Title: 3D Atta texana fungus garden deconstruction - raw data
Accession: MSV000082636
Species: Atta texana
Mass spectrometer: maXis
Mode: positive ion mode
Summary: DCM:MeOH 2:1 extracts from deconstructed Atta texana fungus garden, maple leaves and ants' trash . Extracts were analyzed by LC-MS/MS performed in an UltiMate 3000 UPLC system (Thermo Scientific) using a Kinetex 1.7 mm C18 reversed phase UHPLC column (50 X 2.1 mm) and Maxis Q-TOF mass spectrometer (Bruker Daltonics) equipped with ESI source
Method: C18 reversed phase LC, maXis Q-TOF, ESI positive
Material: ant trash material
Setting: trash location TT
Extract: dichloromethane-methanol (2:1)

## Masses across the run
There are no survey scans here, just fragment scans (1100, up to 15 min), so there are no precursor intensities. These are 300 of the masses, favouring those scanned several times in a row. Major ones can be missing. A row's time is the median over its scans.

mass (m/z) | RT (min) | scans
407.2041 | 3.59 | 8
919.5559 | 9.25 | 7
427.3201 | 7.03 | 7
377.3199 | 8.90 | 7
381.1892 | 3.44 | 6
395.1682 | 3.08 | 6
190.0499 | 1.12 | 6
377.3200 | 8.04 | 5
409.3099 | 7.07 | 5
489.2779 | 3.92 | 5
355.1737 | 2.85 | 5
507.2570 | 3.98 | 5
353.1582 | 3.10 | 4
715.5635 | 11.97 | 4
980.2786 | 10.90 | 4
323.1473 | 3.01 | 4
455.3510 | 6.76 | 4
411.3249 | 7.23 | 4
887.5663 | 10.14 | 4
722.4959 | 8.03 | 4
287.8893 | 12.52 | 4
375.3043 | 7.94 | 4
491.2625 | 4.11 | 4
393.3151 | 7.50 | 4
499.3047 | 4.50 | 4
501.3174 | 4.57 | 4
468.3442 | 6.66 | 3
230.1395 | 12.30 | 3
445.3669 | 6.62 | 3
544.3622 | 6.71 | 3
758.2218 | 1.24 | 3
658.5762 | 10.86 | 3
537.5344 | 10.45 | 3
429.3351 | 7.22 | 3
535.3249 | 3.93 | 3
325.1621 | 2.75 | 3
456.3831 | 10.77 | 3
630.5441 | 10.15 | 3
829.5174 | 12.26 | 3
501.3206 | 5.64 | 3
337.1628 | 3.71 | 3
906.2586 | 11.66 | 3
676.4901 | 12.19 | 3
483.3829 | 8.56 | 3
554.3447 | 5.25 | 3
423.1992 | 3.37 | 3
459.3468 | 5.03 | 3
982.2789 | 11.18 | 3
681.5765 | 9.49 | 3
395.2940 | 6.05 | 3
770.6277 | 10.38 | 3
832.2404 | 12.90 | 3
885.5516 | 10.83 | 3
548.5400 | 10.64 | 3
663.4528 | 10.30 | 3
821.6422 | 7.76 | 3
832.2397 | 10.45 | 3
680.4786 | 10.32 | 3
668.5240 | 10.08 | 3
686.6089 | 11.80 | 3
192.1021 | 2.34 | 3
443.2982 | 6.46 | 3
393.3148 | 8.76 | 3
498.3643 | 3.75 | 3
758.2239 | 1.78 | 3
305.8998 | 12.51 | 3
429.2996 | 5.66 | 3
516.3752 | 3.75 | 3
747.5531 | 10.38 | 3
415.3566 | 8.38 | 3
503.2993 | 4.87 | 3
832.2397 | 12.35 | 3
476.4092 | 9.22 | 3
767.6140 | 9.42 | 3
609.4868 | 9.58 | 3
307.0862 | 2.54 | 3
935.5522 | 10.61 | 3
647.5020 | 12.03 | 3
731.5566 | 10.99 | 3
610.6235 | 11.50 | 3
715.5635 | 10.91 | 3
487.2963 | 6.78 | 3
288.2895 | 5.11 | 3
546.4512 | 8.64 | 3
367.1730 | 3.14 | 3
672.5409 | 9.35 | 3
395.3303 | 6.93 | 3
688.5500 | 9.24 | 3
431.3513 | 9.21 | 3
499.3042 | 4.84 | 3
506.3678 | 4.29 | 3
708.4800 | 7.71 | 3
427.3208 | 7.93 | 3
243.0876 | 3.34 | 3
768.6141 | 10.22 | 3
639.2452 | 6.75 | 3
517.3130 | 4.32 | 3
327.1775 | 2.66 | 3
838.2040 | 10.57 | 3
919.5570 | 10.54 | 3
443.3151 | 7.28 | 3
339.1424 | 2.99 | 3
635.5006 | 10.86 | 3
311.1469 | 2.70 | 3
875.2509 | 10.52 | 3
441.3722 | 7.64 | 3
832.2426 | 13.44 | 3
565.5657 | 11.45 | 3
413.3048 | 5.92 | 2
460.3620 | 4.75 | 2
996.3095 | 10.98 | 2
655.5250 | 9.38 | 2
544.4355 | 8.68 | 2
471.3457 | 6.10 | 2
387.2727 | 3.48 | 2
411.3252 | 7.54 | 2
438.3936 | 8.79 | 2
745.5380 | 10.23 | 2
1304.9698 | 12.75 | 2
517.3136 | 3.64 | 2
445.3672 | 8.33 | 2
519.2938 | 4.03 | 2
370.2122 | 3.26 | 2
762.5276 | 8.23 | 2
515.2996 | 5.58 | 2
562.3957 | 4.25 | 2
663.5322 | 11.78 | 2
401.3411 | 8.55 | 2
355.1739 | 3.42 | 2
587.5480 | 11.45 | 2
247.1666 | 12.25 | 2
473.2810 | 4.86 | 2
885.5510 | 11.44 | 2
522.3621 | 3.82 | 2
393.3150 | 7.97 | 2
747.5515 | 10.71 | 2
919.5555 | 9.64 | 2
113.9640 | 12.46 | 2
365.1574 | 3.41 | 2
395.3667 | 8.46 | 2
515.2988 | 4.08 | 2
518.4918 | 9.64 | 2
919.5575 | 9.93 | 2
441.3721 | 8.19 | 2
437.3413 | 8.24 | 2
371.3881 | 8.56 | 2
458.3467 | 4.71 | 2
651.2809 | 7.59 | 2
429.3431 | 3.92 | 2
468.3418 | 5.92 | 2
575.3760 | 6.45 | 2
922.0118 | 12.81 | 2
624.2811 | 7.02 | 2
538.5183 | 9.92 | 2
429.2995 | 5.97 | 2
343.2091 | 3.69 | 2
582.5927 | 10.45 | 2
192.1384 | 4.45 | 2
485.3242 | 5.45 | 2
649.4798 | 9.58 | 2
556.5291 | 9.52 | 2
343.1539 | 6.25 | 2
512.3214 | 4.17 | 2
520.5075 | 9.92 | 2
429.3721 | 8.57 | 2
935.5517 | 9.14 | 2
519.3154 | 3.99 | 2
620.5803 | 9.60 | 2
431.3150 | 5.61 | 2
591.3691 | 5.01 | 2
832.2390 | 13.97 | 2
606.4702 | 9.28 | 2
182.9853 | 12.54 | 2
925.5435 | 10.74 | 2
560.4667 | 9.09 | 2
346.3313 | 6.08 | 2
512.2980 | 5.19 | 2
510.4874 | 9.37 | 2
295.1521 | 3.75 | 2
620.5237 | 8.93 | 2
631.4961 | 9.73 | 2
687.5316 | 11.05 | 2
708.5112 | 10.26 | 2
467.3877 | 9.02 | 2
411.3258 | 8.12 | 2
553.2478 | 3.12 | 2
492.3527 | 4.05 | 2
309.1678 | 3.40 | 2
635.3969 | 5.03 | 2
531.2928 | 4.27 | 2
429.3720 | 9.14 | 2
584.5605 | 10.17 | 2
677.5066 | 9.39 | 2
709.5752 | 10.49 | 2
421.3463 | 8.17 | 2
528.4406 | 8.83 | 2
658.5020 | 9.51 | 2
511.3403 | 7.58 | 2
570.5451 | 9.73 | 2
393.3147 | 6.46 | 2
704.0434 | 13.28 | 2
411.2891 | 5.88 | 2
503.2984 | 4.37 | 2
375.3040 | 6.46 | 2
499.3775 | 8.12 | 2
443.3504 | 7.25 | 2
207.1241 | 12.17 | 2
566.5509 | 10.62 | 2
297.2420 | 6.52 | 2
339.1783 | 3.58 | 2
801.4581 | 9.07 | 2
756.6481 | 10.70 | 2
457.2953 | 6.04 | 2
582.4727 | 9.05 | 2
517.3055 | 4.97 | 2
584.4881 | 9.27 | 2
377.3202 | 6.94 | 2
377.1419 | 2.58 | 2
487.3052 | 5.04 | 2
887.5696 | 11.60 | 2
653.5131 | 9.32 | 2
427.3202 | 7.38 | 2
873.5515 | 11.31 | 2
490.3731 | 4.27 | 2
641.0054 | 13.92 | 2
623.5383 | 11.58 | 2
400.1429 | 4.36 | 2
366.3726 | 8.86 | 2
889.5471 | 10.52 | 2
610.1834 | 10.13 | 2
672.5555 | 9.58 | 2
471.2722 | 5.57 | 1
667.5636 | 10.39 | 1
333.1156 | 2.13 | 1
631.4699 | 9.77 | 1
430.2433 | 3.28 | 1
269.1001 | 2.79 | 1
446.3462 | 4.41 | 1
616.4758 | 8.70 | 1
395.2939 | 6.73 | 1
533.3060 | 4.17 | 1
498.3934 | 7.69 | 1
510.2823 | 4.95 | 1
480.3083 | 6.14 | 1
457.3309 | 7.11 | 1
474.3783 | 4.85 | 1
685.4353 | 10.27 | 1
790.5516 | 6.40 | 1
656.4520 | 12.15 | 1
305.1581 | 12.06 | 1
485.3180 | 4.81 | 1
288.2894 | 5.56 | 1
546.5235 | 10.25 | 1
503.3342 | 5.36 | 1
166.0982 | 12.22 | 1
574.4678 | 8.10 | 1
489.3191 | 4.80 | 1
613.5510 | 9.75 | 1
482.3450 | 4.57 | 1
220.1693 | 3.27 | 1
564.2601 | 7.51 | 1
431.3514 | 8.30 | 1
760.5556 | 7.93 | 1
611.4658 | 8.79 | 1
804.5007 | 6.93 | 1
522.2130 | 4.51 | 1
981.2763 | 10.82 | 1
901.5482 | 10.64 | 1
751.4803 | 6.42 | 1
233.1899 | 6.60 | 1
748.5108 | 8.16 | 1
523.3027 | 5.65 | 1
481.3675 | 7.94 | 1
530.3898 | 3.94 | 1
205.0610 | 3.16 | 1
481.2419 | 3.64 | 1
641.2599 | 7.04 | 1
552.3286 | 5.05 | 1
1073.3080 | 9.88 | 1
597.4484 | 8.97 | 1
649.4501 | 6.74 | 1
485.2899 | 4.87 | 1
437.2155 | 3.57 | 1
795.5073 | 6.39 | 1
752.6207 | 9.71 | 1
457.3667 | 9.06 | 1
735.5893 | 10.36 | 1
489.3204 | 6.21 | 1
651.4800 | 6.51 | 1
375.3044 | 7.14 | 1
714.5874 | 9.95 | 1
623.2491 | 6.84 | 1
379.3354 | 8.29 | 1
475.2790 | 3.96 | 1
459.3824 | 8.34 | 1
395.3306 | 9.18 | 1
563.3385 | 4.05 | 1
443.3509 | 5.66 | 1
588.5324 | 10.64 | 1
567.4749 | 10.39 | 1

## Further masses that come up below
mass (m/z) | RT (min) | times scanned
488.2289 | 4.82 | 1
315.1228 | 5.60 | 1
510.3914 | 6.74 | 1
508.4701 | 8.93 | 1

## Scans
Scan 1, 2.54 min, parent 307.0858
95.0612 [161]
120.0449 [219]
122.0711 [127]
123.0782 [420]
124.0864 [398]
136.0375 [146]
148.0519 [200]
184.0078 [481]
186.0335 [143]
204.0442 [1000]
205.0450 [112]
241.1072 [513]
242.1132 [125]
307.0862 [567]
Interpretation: [M+H]+ of C13H14N4O3S, probably Cc1cc(C)nc(NS(=O)(=O)c2ccc(NC=O)cc2)n1. Class: Benzene and substituted derivatives.
Structure candidates for C13H14N4O3S [M+H]+, most likely first:
Cc1cc(C)nc(NS(=O)(=O)c2ccc(NC=O)cc2)n1 71%
not listed 29%
Fragment ions:
95.0612 C5H7N2+
120.0449 C7H6NO+ (*c1ccc(NC=O)cc1)
122.0711 C6H8N3+ (*Nc1nc(C)cc(C)n1)
123.0782 C6H9N3+•
124.0864 C6H10N3+ (*Nc1nc(C)cc(C)n1)
136.0375 C5H4N4O+•
148.0519 C9H8O2+•
186.0335 C6H8N3O2S+ (*S(=O)(=O)Nc1nc(C)cc(C)n1)
204.0442 C6H10N3O3S+
241.1072 C13H13N4O+ (loss of H2O2S)
307.0862 precursor

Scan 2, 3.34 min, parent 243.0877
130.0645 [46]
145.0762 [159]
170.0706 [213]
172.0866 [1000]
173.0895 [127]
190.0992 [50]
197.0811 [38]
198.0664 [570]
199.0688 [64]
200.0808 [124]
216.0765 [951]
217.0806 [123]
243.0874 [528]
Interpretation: [M+H]+, C12H10N4O2, Cc1cc2nc3[nH]c(=O)[nH]c(=O)c3nc2cc1C, lumichrome [level 2].
Fragment ions:
130.0645 C9H8N+
145.0762 C9H9N2+ (loss of C3H2N2O2)
170.0706 C10H8N3+ (loss of C2H3NO2)
172.0866 C10H10N3+ (loss of C2HNO2)
197.0811 C11H9N4+ (loss of CH2O2)
198.0664 C11H8N3O+ (loss of CH3NO)
200.0808 C11H10N3O+ (loss of HNCO)
216.0765 C11H10N3O2+ (loss of HCN)
243.0874 precursor

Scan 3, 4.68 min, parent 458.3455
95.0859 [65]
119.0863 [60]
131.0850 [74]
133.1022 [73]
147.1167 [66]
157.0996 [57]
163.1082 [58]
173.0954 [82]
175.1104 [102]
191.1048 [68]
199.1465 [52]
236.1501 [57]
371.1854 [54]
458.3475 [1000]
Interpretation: Lipid: LDGTS 15:1 (C25H47NO6, [M+H]+).
Fragment ions:
95.0859 C7H11+
119.0863 C9H11+
131.0850 C10H11+
147.1167 C11H15+
173.0954 C12H13O+
236.1501 C10H22NO5+
458.3475 precursor

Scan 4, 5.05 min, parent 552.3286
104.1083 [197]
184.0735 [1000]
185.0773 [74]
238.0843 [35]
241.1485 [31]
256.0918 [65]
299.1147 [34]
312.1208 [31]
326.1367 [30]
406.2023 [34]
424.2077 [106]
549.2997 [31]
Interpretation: Tentatively the lipid LPC 18:2;O2 (C26H50NO9P, [M+H]+).
Fragment ions:
184.0735 C5H15NO4P+
424.2077 C18H35NO8P+

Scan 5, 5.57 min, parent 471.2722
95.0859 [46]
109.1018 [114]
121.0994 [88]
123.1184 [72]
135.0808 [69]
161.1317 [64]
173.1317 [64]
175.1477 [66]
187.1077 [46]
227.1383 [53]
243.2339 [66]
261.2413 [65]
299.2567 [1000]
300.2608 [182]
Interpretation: Likely the lipid LPG 15:0 (C21H43O9P, [M+H]+).
Fragment ions:
95.0859 C7H11+
109.1018 C8H13+
135.0808 C9H11O+
161.1317 C12H17+
173.1317 C13H17+
175.1477 C13H19+
261.2413 C15H33O3+
299.2567 C18H35O3+

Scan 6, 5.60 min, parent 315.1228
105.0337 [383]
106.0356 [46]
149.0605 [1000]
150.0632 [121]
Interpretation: [M+H]+ of C18H18O5; best candidate, uncertain: Diethylene glycol dibenzoate, O=C(OCCOCCOC(=O)c1ccccc1)c1ccccc1. A better scan would help confirm this.
Structure candidates for C18H18O5 [M+H]+, most likely first:
Diethylene glycol dibenzoate, O=C(OCCOCCOC(=O)c1ccccc1)c1ccccc1 60%
not listed 40%
Fragment ions:
105.0337 C7H5O+
149.0605 C9H9O2+

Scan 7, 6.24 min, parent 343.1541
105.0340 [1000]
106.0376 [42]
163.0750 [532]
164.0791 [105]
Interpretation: [M+H]+ of C20H22O5; best candidate, uncertain: Di(propylene glycol) dibenzoate, CC(COCC(C)OC(=O)c1ccccc1)OC(=O)c1ccccc1.
Structure candidates for C20H22O5 [M+H]+, most likely first:
Di(propylene glycol) dibenzoate, CC(COCC(C)OC(=O)c1ccccc1)OC(=O)c1ccccc1 60%
2-(2-benzoyloxypropoxy)propyl benzoate, CC(COC(=O)c1ccccc1)OCC(C)OC(=O)c1ccccc1 11%
3-(3-benzoyloxypropoxy)propyl benzoate, O=C(OCCCOCCCOC(=O)c1ccccc1)c1ccccc1 10%
2-(1-benzoyloxypropan-2-yloxy)propyl benzoate, CC(COC(=O)c1ccccc1)OC(C)COC(=O)c1ccccc1 9%
not listed 10%
Fragment ions:
105.0340 C7H5O+
163.0750 C10H11O2+

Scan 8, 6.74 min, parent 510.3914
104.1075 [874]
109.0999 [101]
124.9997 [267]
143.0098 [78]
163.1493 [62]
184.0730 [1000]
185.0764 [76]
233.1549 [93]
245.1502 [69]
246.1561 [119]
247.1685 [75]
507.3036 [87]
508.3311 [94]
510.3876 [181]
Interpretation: Tentatively the lipid LPC O-18:0 (C26H56NO6P, [M+H]+).
Fragment ions:
104.1075 C5H14NO+
124.9997 C2H6O4P+
143.0098 C2H8O5P+
184.0730 C5H15NO4P+
247.1685 C16H23O2+
510.3876 precursor

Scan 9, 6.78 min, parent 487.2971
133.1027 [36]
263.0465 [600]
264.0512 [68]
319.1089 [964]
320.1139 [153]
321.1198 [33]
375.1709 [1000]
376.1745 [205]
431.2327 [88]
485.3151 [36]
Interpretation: [M+H]+ of C29H43O4P; best candidate, uncertain: CC(C)(C)c1cc2c(c(C(C)(C)C)c1)OP(=O)(O)Oc1c(cc(C(C)(C)C)cc1C(C)(C)C)C2.
Structure candidates for C29H43O4P [M+H]+, most likely first:
CC(C)(C)c1cc2c(c(C(C)(C)C)c1)OP(=O)(O)Oc1c(cc(C(C)(C)C)cc1C(C)(C)C)C2 57%
not listed 43%
Fragment ions:
263.0465 C13H12O4P+
319.1089 C17H20O4P+
375.1709 C21H28O4P+
431.2327 C25H36O4P+ (loss of C4H8)

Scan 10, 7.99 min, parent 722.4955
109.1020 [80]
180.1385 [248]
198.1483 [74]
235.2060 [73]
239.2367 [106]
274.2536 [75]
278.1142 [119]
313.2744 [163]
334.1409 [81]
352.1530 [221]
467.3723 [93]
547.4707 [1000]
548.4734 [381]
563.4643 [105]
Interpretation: Tentatively the lipid PS 31:0 (C37H72NO10P, [M+H]+). A better scan would help confirm this.
Fragment ions:
109.1020 C8H13+
180.1385 C11H18NO+
198.1483 C11H20NO2+
235.2060 C16H27O+
239.2367 C16H31O+
274.2536 C19H32N+
278.1142 C11H21NO5P+
313.2744 C19H37O3+
334.1409 C14H25NO6P+
467.3723 C28H51O5+
547.4707 C35H63O4+
563.4643 C35H63O5+

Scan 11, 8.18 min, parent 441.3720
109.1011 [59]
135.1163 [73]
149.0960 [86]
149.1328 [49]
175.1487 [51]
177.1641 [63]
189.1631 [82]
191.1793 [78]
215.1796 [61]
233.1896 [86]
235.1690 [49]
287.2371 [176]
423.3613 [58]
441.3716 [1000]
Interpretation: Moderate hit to 11-oxo-alpha-amyrin, CC1CCC2(C)CCC3(C)C(=CC(=O)C4C5(C)CCC(O)C(C)(C)C5CCC43C)C2C1C; C30H48O2 as [M+H]+. The formula is firmer than the structure. (Lipids and lipid-like molecules / Prenol lipids).
Fragment ions:
109.1011 C8H13+
135.1163 C10H15+
149.0960 C10H13O+
149.1328 C11H17+
175.1487 C13H19+
177.1641 C13H21+
189.1631 C14H21+
191.1793 C14H23+
215.1796 C16H23+
233.1896 C16H25O+
235.1690 C15H23O2+
287.2371 C20H31O+
423.3613 C30H47O+ (loss of H2O)
441.3716 precursor

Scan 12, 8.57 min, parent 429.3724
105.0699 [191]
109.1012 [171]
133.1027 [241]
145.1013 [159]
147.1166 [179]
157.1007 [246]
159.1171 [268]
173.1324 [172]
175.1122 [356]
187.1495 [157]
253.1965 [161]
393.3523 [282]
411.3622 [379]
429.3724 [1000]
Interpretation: [M+H]+ of C29H48O2; a weak lead is CCC(CCC(C)C1CCC2C3C(=O)C=C4CC(O)CCC4(C)C3CCC12C)C(C)C or something close to it. Class: Steroids and steroid derivatives.
Structure candidates for C29H48O2 [M+H]+, most likely first:
CCC(CCC(C)C1CCC2C3C(=O)C=C4CC(O)CCC4(C)C3CCC12C)C(C)C 35%
CCC(CCC(C)C1CCC2C3C(C=O)=C4CC(O)CCC4(C)C3CCC12C)C(C)C 7%
Stigmastane-3,6-dione, CCC(CCC(C)C1CCC2C3CC(=O)C4CC(=O)CCC4(C)C3CCC12C)C(C)C 5%
not listed 53%
Fragment ions:
105.0699 C8H9+
109.1012 C8H13+
145.1013 C11H13+
147.1166 C11H15+
157.1007 C12H13+
159.1171 C12H15+
173.1324 C13H17+
175.1122 C12H15O+
393.3523 C29H45+ (loss of 2 H2O)
411.3622 C29H47O+ (loss of H2O)
429.3724 precursor

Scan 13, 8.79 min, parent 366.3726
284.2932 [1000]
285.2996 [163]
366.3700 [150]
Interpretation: [M+H]+ of C24H47NO; a weak lead is N-cyclohexyloctadecanamide, CCCCCCCCCCCCCCCCCC(=O)NC1CCCCC1 or something close to it.
Fragment ions:
284.2932 C18H38NO+ (loss of C6H10)
366.3700 precursor

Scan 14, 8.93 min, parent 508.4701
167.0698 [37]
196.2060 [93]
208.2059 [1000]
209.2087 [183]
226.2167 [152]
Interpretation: Tentatively the lipid Cer 32:2;O2 (C32H61NO3, [M+H]+).
Fragment ions:
196.2060 C13H26N+
208.2059 C14H26N+
226.2167 C14H28NO+

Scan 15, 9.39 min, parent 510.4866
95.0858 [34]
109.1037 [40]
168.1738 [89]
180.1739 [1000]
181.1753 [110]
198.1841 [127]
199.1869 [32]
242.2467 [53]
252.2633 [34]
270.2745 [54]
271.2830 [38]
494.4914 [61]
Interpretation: Tentatively the lipid Cer 32:1;O2 (C32H63NO3, [M+H]+).
Fragment ions:
168.1738 C11H22N+
180.1739 C12H22N+
198.1841 C12H24NO+
242.2467 C15H32NO+

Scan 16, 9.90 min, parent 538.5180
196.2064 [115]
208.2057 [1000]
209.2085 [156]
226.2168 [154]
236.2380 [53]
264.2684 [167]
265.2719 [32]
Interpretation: Tentatively the lipid Cer 34:1;O2 (C34H67NO3, [M+H]+).
Fragment ions:
196.2064 C13H26N+
208.2057 C14H26N+
226.2168 C14H28NO+
236.2380 C16H30N+
264.2684 C18H34N+

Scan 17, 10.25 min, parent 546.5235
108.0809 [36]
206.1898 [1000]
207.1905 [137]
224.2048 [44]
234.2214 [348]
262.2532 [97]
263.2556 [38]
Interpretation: Tentatively the lipid Cer 36:2;O2 (C36H69NO3, [M+H-H2O]+).
Fragment ions:
206.1898 C14H24N+
234.2214 C16H28N+
262.2532 C18H32N+

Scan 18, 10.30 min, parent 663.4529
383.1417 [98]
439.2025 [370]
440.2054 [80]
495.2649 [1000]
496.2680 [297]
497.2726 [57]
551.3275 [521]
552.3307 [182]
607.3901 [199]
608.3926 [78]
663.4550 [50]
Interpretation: C42H63O4P, seen as [M+H]+. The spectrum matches Tris(2,4-di-tert-butylphenyl)phosphate, CC(C)(C)c1ccc(OP(=O)(Oc2ccc(C(C)(C)C)cc2C(C)(C)C)Oc2ccc(C(C)(C)C)cc2C(C)(C)C)c(C(C)(C)C)c1 (MSI level 2). Belongs to Organic acids and derivatives > Organic phosphoric acids and derivatives.
Fragment ions:
383.1417 C22H24O4P+
439.2025 C26H32O4P+
495.2649 C30H40O4P+
551.3275 C34H48O4P+
607.3901 C38H56O4P+ (loss of C4H8)
663.4550 precursor

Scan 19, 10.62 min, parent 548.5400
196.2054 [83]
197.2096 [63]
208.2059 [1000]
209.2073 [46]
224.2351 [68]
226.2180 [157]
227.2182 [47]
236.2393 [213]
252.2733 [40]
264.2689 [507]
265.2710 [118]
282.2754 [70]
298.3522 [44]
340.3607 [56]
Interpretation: Cer 36:1;O2, C36H71NO3, [M+H-H2O]+; ceramide by its class-specific fragments.
Fragment ions:
196.2054 C13H26N+
208.2059 C14H26N+
264.2689 C18H34N+

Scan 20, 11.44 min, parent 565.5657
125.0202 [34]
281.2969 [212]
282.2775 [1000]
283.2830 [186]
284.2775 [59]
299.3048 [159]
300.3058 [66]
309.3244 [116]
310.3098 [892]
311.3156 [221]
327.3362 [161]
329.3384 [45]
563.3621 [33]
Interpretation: [M+H]+ of C36H72N2O2; probably N-[2-(hexadecanoylamino)ethyl]octadecanamide, CCCCCCCCCCCCCCCCCC(=O)NCCNC(=O)CCCCCCCCCCCCCCC or a near isomer. A better scan would help confirm this.
Fragment ions:
282.2775 C18H36NO+
299.3048 C18H39N2O+
310.3098 C20H40NO+
327.3362 C20H43N2O+

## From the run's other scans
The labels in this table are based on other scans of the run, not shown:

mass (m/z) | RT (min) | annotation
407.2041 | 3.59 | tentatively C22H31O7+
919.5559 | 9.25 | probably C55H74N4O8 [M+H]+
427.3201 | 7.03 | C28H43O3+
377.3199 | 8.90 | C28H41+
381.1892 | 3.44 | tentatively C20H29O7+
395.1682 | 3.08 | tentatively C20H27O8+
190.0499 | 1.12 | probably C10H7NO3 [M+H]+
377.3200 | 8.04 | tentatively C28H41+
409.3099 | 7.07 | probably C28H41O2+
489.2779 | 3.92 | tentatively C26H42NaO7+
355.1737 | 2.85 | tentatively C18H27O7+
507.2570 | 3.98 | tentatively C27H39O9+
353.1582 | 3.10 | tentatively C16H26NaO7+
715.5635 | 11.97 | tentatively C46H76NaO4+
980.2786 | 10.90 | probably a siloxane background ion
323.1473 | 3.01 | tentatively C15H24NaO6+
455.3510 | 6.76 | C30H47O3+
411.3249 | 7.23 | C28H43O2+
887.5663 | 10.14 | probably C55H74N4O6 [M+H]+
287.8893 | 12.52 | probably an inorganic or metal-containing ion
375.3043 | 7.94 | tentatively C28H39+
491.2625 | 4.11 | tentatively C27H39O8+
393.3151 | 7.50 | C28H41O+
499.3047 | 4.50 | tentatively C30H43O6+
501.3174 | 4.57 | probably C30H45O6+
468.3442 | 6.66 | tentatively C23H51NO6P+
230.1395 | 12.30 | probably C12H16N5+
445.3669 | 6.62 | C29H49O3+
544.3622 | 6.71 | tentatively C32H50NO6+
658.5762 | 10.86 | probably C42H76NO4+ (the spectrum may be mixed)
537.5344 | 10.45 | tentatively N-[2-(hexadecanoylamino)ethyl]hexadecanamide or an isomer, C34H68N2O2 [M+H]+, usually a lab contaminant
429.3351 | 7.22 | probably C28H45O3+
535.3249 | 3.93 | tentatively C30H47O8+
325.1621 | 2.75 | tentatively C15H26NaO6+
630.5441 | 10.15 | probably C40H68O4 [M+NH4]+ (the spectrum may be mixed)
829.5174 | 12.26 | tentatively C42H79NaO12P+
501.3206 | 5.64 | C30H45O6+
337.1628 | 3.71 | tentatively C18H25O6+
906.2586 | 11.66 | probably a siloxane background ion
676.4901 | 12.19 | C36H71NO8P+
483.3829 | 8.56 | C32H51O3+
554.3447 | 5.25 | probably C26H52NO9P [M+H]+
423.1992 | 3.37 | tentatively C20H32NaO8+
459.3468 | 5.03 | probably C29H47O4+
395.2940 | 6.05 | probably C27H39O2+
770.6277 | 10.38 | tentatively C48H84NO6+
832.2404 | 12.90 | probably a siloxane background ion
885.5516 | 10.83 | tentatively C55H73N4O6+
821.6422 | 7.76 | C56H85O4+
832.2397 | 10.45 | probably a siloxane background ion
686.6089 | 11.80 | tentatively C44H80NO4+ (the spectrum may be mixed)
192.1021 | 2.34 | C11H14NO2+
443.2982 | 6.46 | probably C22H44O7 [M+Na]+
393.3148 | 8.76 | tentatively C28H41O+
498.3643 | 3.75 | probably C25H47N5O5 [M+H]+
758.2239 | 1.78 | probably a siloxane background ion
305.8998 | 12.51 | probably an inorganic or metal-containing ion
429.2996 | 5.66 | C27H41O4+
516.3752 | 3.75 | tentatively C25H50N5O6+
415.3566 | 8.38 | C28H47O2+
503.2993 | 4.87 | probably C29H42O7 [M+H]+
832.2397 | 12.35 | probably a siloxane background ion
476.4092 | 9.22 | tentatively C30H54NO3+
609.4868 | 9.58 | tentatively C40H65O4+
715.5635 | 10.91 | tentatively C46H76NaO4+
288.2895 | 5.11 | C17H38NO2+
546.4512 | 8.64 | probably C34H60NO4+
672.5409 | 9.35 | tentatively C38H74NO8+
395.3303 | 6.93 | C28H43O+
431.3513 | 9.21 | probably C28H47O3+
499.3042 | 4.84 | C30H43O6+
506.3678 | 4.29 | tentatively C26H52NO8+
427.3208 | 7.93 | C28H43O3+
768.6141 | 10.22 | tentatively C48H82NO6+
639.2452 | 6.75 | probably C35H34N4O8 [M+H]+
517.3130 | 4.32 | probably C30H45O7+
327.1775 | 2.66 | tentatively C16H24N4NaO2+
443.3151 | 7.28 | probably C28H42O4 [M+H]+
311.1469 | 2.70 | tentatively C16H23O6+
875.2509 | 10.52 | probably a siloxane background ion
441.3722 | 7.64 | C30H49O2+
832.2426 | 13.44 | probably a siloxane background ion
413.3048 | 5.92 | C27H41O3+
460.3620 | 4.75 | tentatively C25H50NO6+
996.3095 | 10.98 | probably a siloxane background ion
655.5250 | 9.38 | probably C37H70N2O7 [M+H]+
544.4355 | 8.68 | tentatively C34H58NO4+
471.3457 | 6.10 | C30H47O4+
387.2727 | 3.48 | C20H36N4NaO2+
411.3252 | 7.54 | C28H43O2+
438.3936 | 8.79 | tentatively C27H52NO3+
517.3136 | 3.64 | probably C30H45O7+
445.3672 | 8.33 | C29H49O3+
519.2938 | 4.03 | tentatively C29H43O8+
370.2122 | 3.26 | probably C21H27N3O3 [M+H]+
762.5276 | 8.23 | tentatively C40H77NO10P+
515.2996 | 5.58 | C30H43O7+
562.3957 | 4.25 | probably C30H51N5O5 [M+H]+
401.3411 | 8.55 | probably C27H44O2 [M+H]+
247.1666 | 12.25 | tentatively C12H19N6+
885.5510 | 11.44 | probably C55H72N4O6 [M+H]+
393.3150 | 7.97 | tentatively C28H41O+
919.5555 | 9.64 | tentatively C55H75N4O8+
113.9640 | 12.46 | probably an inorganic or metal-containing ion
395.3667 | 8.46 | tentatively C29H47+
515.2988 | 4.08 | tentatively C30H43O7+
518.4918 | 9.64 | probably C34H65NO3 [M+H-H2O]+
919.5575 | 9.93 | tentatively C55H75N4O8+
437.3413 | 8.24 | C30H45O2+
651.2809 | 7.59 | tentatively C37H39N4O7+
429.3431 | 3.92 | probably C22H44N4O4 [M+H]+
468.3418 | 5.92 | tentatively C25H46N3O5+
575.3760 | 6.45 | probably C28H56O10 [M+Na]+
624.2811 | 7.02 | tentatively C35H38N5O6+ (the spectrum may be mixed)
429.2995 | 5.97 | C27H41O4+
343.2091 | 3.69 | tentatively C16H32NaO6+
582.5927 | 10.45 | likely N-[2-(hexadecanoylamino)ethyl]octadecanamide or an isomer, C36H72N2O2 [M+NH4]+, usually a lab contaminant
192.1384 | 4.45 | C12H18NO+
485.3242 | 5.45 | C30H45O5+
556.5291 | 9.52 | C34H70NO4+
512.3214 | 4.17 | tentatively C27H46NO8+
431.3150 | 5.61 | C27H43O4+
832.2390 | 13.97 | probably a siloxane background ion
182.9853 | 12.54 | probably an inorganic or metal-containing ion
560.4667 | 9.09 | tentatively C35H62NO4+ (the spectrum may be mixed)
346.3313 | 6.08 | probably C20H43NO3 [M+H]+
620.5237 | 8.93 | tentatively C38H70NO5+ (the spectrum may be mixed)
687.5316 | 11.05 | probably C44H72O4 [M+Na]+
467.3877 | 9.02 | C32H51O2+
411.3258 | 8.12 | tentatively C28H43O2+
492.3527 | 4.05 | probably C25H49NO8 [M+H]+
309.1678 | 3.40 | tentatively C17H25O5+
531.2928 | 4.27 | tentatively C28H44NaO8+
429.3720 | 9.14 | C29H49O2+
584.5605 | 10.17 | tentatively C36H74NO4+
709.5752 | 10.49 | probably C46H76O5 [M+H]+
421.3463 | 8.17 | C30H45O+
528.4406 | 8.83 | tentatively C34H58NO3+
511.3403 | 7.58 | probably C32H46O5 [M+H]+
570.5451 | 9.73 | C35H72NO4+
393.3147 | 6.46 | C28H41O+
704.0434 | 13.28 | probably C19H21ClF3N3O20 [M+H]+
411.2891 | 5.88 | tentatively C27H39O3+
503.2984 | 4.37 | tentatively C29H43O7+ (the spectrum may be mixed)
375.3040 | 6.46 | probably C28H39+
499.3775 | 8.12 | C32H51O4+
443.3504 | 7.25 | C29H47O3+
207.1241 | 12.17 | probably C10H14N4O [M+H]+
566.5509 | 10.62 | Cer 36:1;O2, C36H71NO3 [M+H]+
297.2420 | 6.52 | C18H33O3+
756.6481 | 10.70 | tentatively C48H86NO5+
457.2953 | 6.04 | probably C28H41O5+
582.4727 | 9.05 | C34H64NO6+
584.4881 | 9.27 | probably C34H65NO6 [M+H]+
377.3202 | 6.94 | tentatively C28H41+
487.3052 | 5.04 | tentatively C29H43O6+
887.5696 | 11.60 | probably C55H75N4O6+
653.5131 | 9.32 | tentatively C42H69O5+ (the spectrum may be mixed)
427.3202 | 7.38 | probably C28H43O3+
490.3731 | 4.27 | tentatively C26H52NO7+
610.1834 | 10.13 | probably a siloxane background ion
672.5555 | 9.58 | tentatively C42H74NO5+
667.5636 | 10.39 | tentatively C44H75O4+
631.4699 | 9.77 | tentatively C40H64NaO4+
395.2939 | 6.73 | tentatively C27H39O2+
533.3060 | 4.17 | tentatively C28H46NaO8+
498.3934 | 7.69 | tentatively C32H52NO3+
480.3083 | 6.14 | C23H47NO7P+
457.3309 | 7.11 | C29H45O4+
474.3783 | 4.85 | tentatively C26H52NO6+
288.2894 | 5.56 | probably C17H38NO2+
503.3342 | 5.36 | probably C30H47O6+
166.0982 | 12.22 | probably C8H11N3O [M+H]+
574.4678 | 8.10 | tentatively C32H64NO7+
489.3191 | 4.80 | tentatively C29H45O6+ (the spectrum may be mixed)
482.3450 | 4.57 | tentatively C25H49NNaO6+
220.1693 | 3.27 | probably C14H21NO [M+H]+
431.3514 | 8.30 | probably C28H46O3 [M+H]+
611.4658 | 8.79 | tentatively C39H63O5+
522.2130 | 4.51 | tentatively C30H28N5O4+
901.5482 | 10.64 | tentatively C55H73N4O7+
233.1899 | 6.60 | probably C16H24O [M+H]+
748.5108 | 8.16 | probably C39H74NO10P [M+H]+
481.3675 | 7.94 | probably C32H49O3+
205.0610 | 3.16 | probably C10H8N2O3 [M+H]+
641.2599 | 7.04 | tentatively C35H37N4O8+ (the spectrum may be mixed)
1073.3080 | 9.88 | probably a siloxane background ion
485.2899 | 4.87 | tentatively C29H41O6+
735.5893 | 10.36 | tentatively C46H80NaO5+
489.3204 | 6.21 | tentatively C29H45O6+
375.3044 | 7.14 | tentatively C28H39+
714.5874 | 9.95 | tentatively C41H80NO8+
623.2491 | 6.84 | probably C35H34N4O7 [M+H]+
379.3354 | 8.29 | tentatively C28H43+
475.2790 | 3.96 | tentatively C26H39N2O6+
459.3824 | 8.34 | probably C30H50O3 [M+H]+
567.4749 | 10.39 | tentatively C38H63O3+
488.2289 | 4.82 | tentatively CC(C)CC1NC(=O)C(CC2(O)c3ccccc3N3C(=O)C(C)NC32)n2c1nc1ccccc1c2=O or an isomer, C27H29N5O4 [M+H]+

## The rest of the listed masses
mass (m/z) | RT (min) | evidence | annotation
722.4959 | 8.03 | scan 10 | tentatively PS 31:0, C37H72NO10P [M+H]+
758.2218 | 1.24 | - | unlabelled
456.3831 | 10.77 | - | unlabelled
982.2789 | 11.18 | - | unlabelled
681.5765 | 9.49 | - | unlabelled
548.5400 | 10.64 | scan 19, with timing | probably [M+H-H2O]+ of the molecule that gives 566.5509 (Cer 36:1;O2)
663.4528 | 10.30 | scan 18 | putatively Tris(2,4-di-tert-butylphenyl)phosphate, C42H63O4P [M+H]+, usually a lab contaminant
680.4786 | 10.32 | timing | probably [M+NH4]+ of the molecule that gives 663.4528 (putatively Tris(2,4-di-tert-butylphenyl)phosphate), usually a lab contaminant
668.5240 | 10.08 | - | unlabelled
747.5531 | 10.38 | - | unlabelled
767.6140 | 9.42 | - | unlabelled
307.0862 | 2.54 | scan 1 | likely Cc1cc(C)nc(NS(=O)(=O)c2ccc(NC=O)cc2)n1, C13H14N4O3S [M+H]+
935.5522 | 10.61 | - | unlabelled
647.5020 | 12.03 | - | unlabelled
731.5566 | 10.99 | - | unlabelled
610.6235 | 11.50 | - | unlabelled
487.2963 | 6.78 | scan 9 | tentatively CC(C)(C)c1cc2c(c(C(C)(C)C)c1)OP(=O)(O)Oc1c(cc(C(C)(C)C)cc1C(C)(C)C)C2, C29H43O4P [M+H]+, usually a lab contaminant
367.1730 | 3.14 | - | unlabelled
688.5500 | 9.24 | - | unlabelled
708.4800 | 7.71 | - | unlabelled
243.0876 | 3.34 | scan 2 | putatively lumichrome, C12H10N4O2 [M+H]+
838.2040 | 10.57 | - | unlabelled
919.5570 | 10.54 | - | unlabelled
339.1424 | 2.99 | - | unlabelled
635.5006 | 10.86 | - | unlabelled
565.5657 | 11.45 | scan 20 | likely N-[2-(hexadecanoylamino)ethyl]octadecanamide or an isomer, C36H72N2O2 [M+H]+, usually a lab contaminant
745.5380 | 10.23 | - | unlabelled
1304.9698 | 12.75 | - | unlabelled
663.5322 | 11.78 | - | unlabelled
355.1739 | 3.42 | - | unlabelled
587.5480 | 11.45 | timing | probably [M+Na]+ of the molecule that gives 565.5657 (likely N-[2-(hexadecanoylamino)ethyl]octadecanamide or an isomer), usually a lab contaminant
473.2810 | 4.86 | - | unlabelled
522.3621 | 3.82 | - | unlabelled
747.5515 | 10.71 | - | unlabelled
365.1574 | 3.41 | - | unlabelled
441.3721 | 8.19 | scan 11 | tentatively 11-oxo-alpha-amyrin or an isomer, C30H48O2 [M+H]+
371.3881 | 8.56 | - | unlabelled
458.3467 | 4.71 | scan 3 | LDGTS 15:1, C25H47NO6 [M+H]+
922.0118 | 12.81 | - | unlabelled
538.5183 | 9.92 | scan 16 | tentatively Cer 34:1;O2, C34H67NO3 [M+H]+
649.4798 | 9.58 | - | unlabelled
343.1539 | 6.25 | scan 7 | tentatively Di(propylene glycol) dibenzoate, C20H22O5 [M+H]+, usually a lab contaminant
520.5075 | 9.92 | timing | probably [M+H-H2O]+ of the molecule that gives 538.5183 (tentatively Cer 34:1;O2)
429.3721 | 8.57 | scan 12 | tentatively CCC(CCC(C)C1CCC2C3C(=O)C=C4CC(O)CCC4(C)C3CCC12C)C(C)C or an isomer, C29H48O2 [M+H]+
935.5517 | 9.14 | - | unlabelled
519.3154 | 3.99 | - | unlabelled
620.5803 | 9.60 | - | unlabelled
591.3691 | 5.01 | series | likely a PEG-type polymer or detergent, in a series with steps of C2H4O
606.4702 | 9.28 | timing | probably [M+Na]+ of the molecule that gives 584.4881 (C34H65NO6)
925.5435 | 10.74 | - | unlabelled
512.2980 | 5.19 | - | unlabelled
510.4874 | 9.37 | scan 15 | tentatively Cer 32:1;O2, C32H63NO3 [M+H]+
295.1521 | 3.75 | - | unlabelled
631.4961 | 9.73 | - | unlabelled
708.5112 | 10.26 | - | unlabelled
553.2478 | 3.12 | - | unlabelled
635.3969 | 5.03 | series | likely a PEG-type polymer or detergent, in a series with steps of C2H4O
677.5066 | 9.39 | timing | probably [M+Na]+ of the molecule that gives 655.5250 (C37H70N2O7)
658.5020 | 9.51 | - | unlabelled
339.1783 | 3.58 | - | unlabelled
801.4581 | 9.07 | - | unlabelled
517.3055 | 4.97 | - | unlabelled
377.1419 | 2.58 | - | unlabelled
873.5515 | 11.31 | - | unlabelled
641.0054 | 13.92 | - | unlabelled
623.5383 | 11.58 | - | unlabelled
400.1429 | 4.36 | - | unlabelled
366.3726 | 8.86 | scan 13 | tentatively N-cyclohexyloctadecanamide or an isomer, C24H47NO [M+H]+, usually a lab contaminant
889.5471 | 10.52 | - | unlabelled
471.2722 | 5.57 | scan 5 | likely LPG 15:0, C21H43O9P [M+H]+
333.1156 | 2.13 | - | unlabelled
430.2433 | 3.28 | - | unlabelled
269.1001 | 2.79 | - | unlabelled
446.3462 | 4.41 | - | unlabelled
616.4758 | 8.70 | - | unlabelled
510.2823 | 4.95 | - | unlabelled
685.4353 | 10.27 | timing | probably [M+Na]+ of the molecule that gives 663.4528 (putatively Tris(2,4-di-tert-butylphenyl)phosphate), usually a lab contaminant
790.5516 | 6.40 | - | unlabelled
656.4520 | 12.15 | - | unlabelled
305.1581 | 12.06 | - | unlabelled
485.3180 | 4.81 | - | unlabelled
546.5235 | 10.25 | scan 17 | tentatively Cer 36:2;O2, C36H69NO3 [M+H-H2O]+
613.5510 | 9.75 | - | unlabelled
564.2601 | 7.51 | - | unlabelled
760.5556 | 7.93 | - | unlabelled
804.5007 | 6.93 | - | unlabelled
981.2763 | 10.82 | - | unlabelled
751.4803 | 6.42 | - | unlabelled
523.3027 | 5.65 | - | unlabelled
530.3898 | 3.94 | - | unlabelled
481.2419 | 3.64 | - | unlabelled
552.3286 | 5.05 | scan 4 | tentatively LPC 18:2;O2, C26H50NO9P [M+H]+
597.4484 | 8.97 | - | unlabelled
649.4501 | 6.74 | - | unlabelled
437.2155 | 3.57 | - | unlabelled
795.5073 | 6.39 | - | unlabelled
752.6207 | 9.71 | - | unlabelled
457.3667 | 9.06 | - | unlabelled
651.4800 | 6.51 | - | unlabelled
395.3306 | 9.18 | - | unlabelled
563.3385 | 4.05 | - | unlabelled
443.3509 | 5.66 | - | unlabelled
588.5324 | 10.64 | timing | probably [M+Na]+ of the molecule that gives 566.5509 (Cer 36:1;O2)
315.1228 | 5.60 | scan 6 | tentatively Diethylene glycol dibenzoate, C18H18O5 [M+H]+, usually a lab contaminant
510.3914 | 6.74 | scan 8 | tentatively LPC O-18:0, C26H56NO6P [M+H]+
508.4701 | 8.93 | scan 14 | tentatively Cer 32:2;O2, C32H61NO3 [M+H]+

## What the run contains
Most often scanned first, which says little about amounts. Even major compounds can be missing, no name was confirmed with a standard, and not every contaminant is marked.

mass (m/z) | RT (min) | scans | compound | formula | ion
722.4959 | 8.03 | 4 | tentatively PS 31:0 | C37H72NO10P | [M+H]+
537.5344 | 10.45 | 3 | tentatively N-[2-(hexadecanoylamino)ethyl]hexadecanamide or an isomer, usually a lab contaminant | C34H68N2O2 | [M+H]+
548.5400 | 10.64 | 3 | Cer 36:1;O2 | C36H71NO3 | probably [M+H-H2O]+
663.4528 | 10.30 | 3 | putatively Tris(2,4-di-tert-butylphenyl)phosphate, usually a lab contaminant | C42H63O4P | [M+H]+
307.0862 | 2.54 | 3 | likely Cc1cc(C)nc(NS(=O)(=O)c2ccc(NC=O)cc2)n1 | C13H14N4O3S | [M+H]+
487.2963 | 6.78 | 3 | tentatively CC(C)(C)c1cc2c(c(C(C)(C)C)c1)OP(=O)(O)Oc1c(cc(C(C)(C)C)cc1C(C)(C)C)C2, usually a lab contaminant | C29H43O4P | [M+H]+
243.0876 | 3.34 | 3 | putatively lumichrome | C12H10N4O2 | [M+H]+
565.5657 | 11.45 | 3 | likely N-[2-(hexadecanoylamino)ethyl]octadecanamide or an isomer, usually a lab contaminant | C36H72N2O2 | [M+H]+
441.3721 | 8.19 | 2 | tentatively 11-oxo-alpha-amyrin or an isomer | C30H48O2 | [M+H]+
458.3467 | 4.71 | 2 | LDGTS 15:1 | C25H47NO6 | [M+H]+
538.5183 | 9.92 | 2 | tentatively Cer 34:1;O2 | C34H67NO3 | [M+H]+
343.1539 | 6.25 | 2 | tentatively Di(propylene glycol) dibenzoate, usually a lab contaminant | C20H22O5 | [M+H]+
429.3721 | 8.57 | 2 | tentatively CCC(CCC(C)C1CCC2C3C(=O)C=C4CC(O)CCC4(C)C3CCC12C)C(C)C or an isomer | C29H48O2 | [M+H]+
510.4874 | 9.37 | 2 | tentatively Cer 32:1;O2 | C32H63NO3 | [M+H]+
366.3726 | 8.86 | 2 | tentatively N-cyclohexyloctadecanamide or an isomer, usually a lab contaminant | C24H47NO | [M+H]+
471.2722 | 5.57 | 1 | likely LPG 15:0 | C21H43O9P | [M+H]+
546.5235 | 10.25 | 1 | tentatively Cer 36:2;O2 | C36H69NO3 | [M+H-H2O]+
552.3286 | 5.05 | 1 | tentatively LPC 18:2;O2 | C26H50NO9P | [M+H]+
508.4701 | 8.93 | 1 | tentatively Cer 32:2;O2 | C32H61NO3 | [M+H]+
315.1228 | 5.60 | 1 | tentatively Diethylene glycol dibenzoate, usually a lab contaminant | C18H18O5 | [M+H]+
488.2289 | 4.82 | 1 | tentatively CC(C)CC1NC(=O)C(CC2(O)c3ccccc3N3C(=O)C(C)NC32)n2c1nc1ccccc1c2=O or an isomer | C27H29N5O4 | [M+H]+
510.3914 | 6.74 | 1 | tentatively LPC O-18:0 | C26H56NO6P | [M+H]+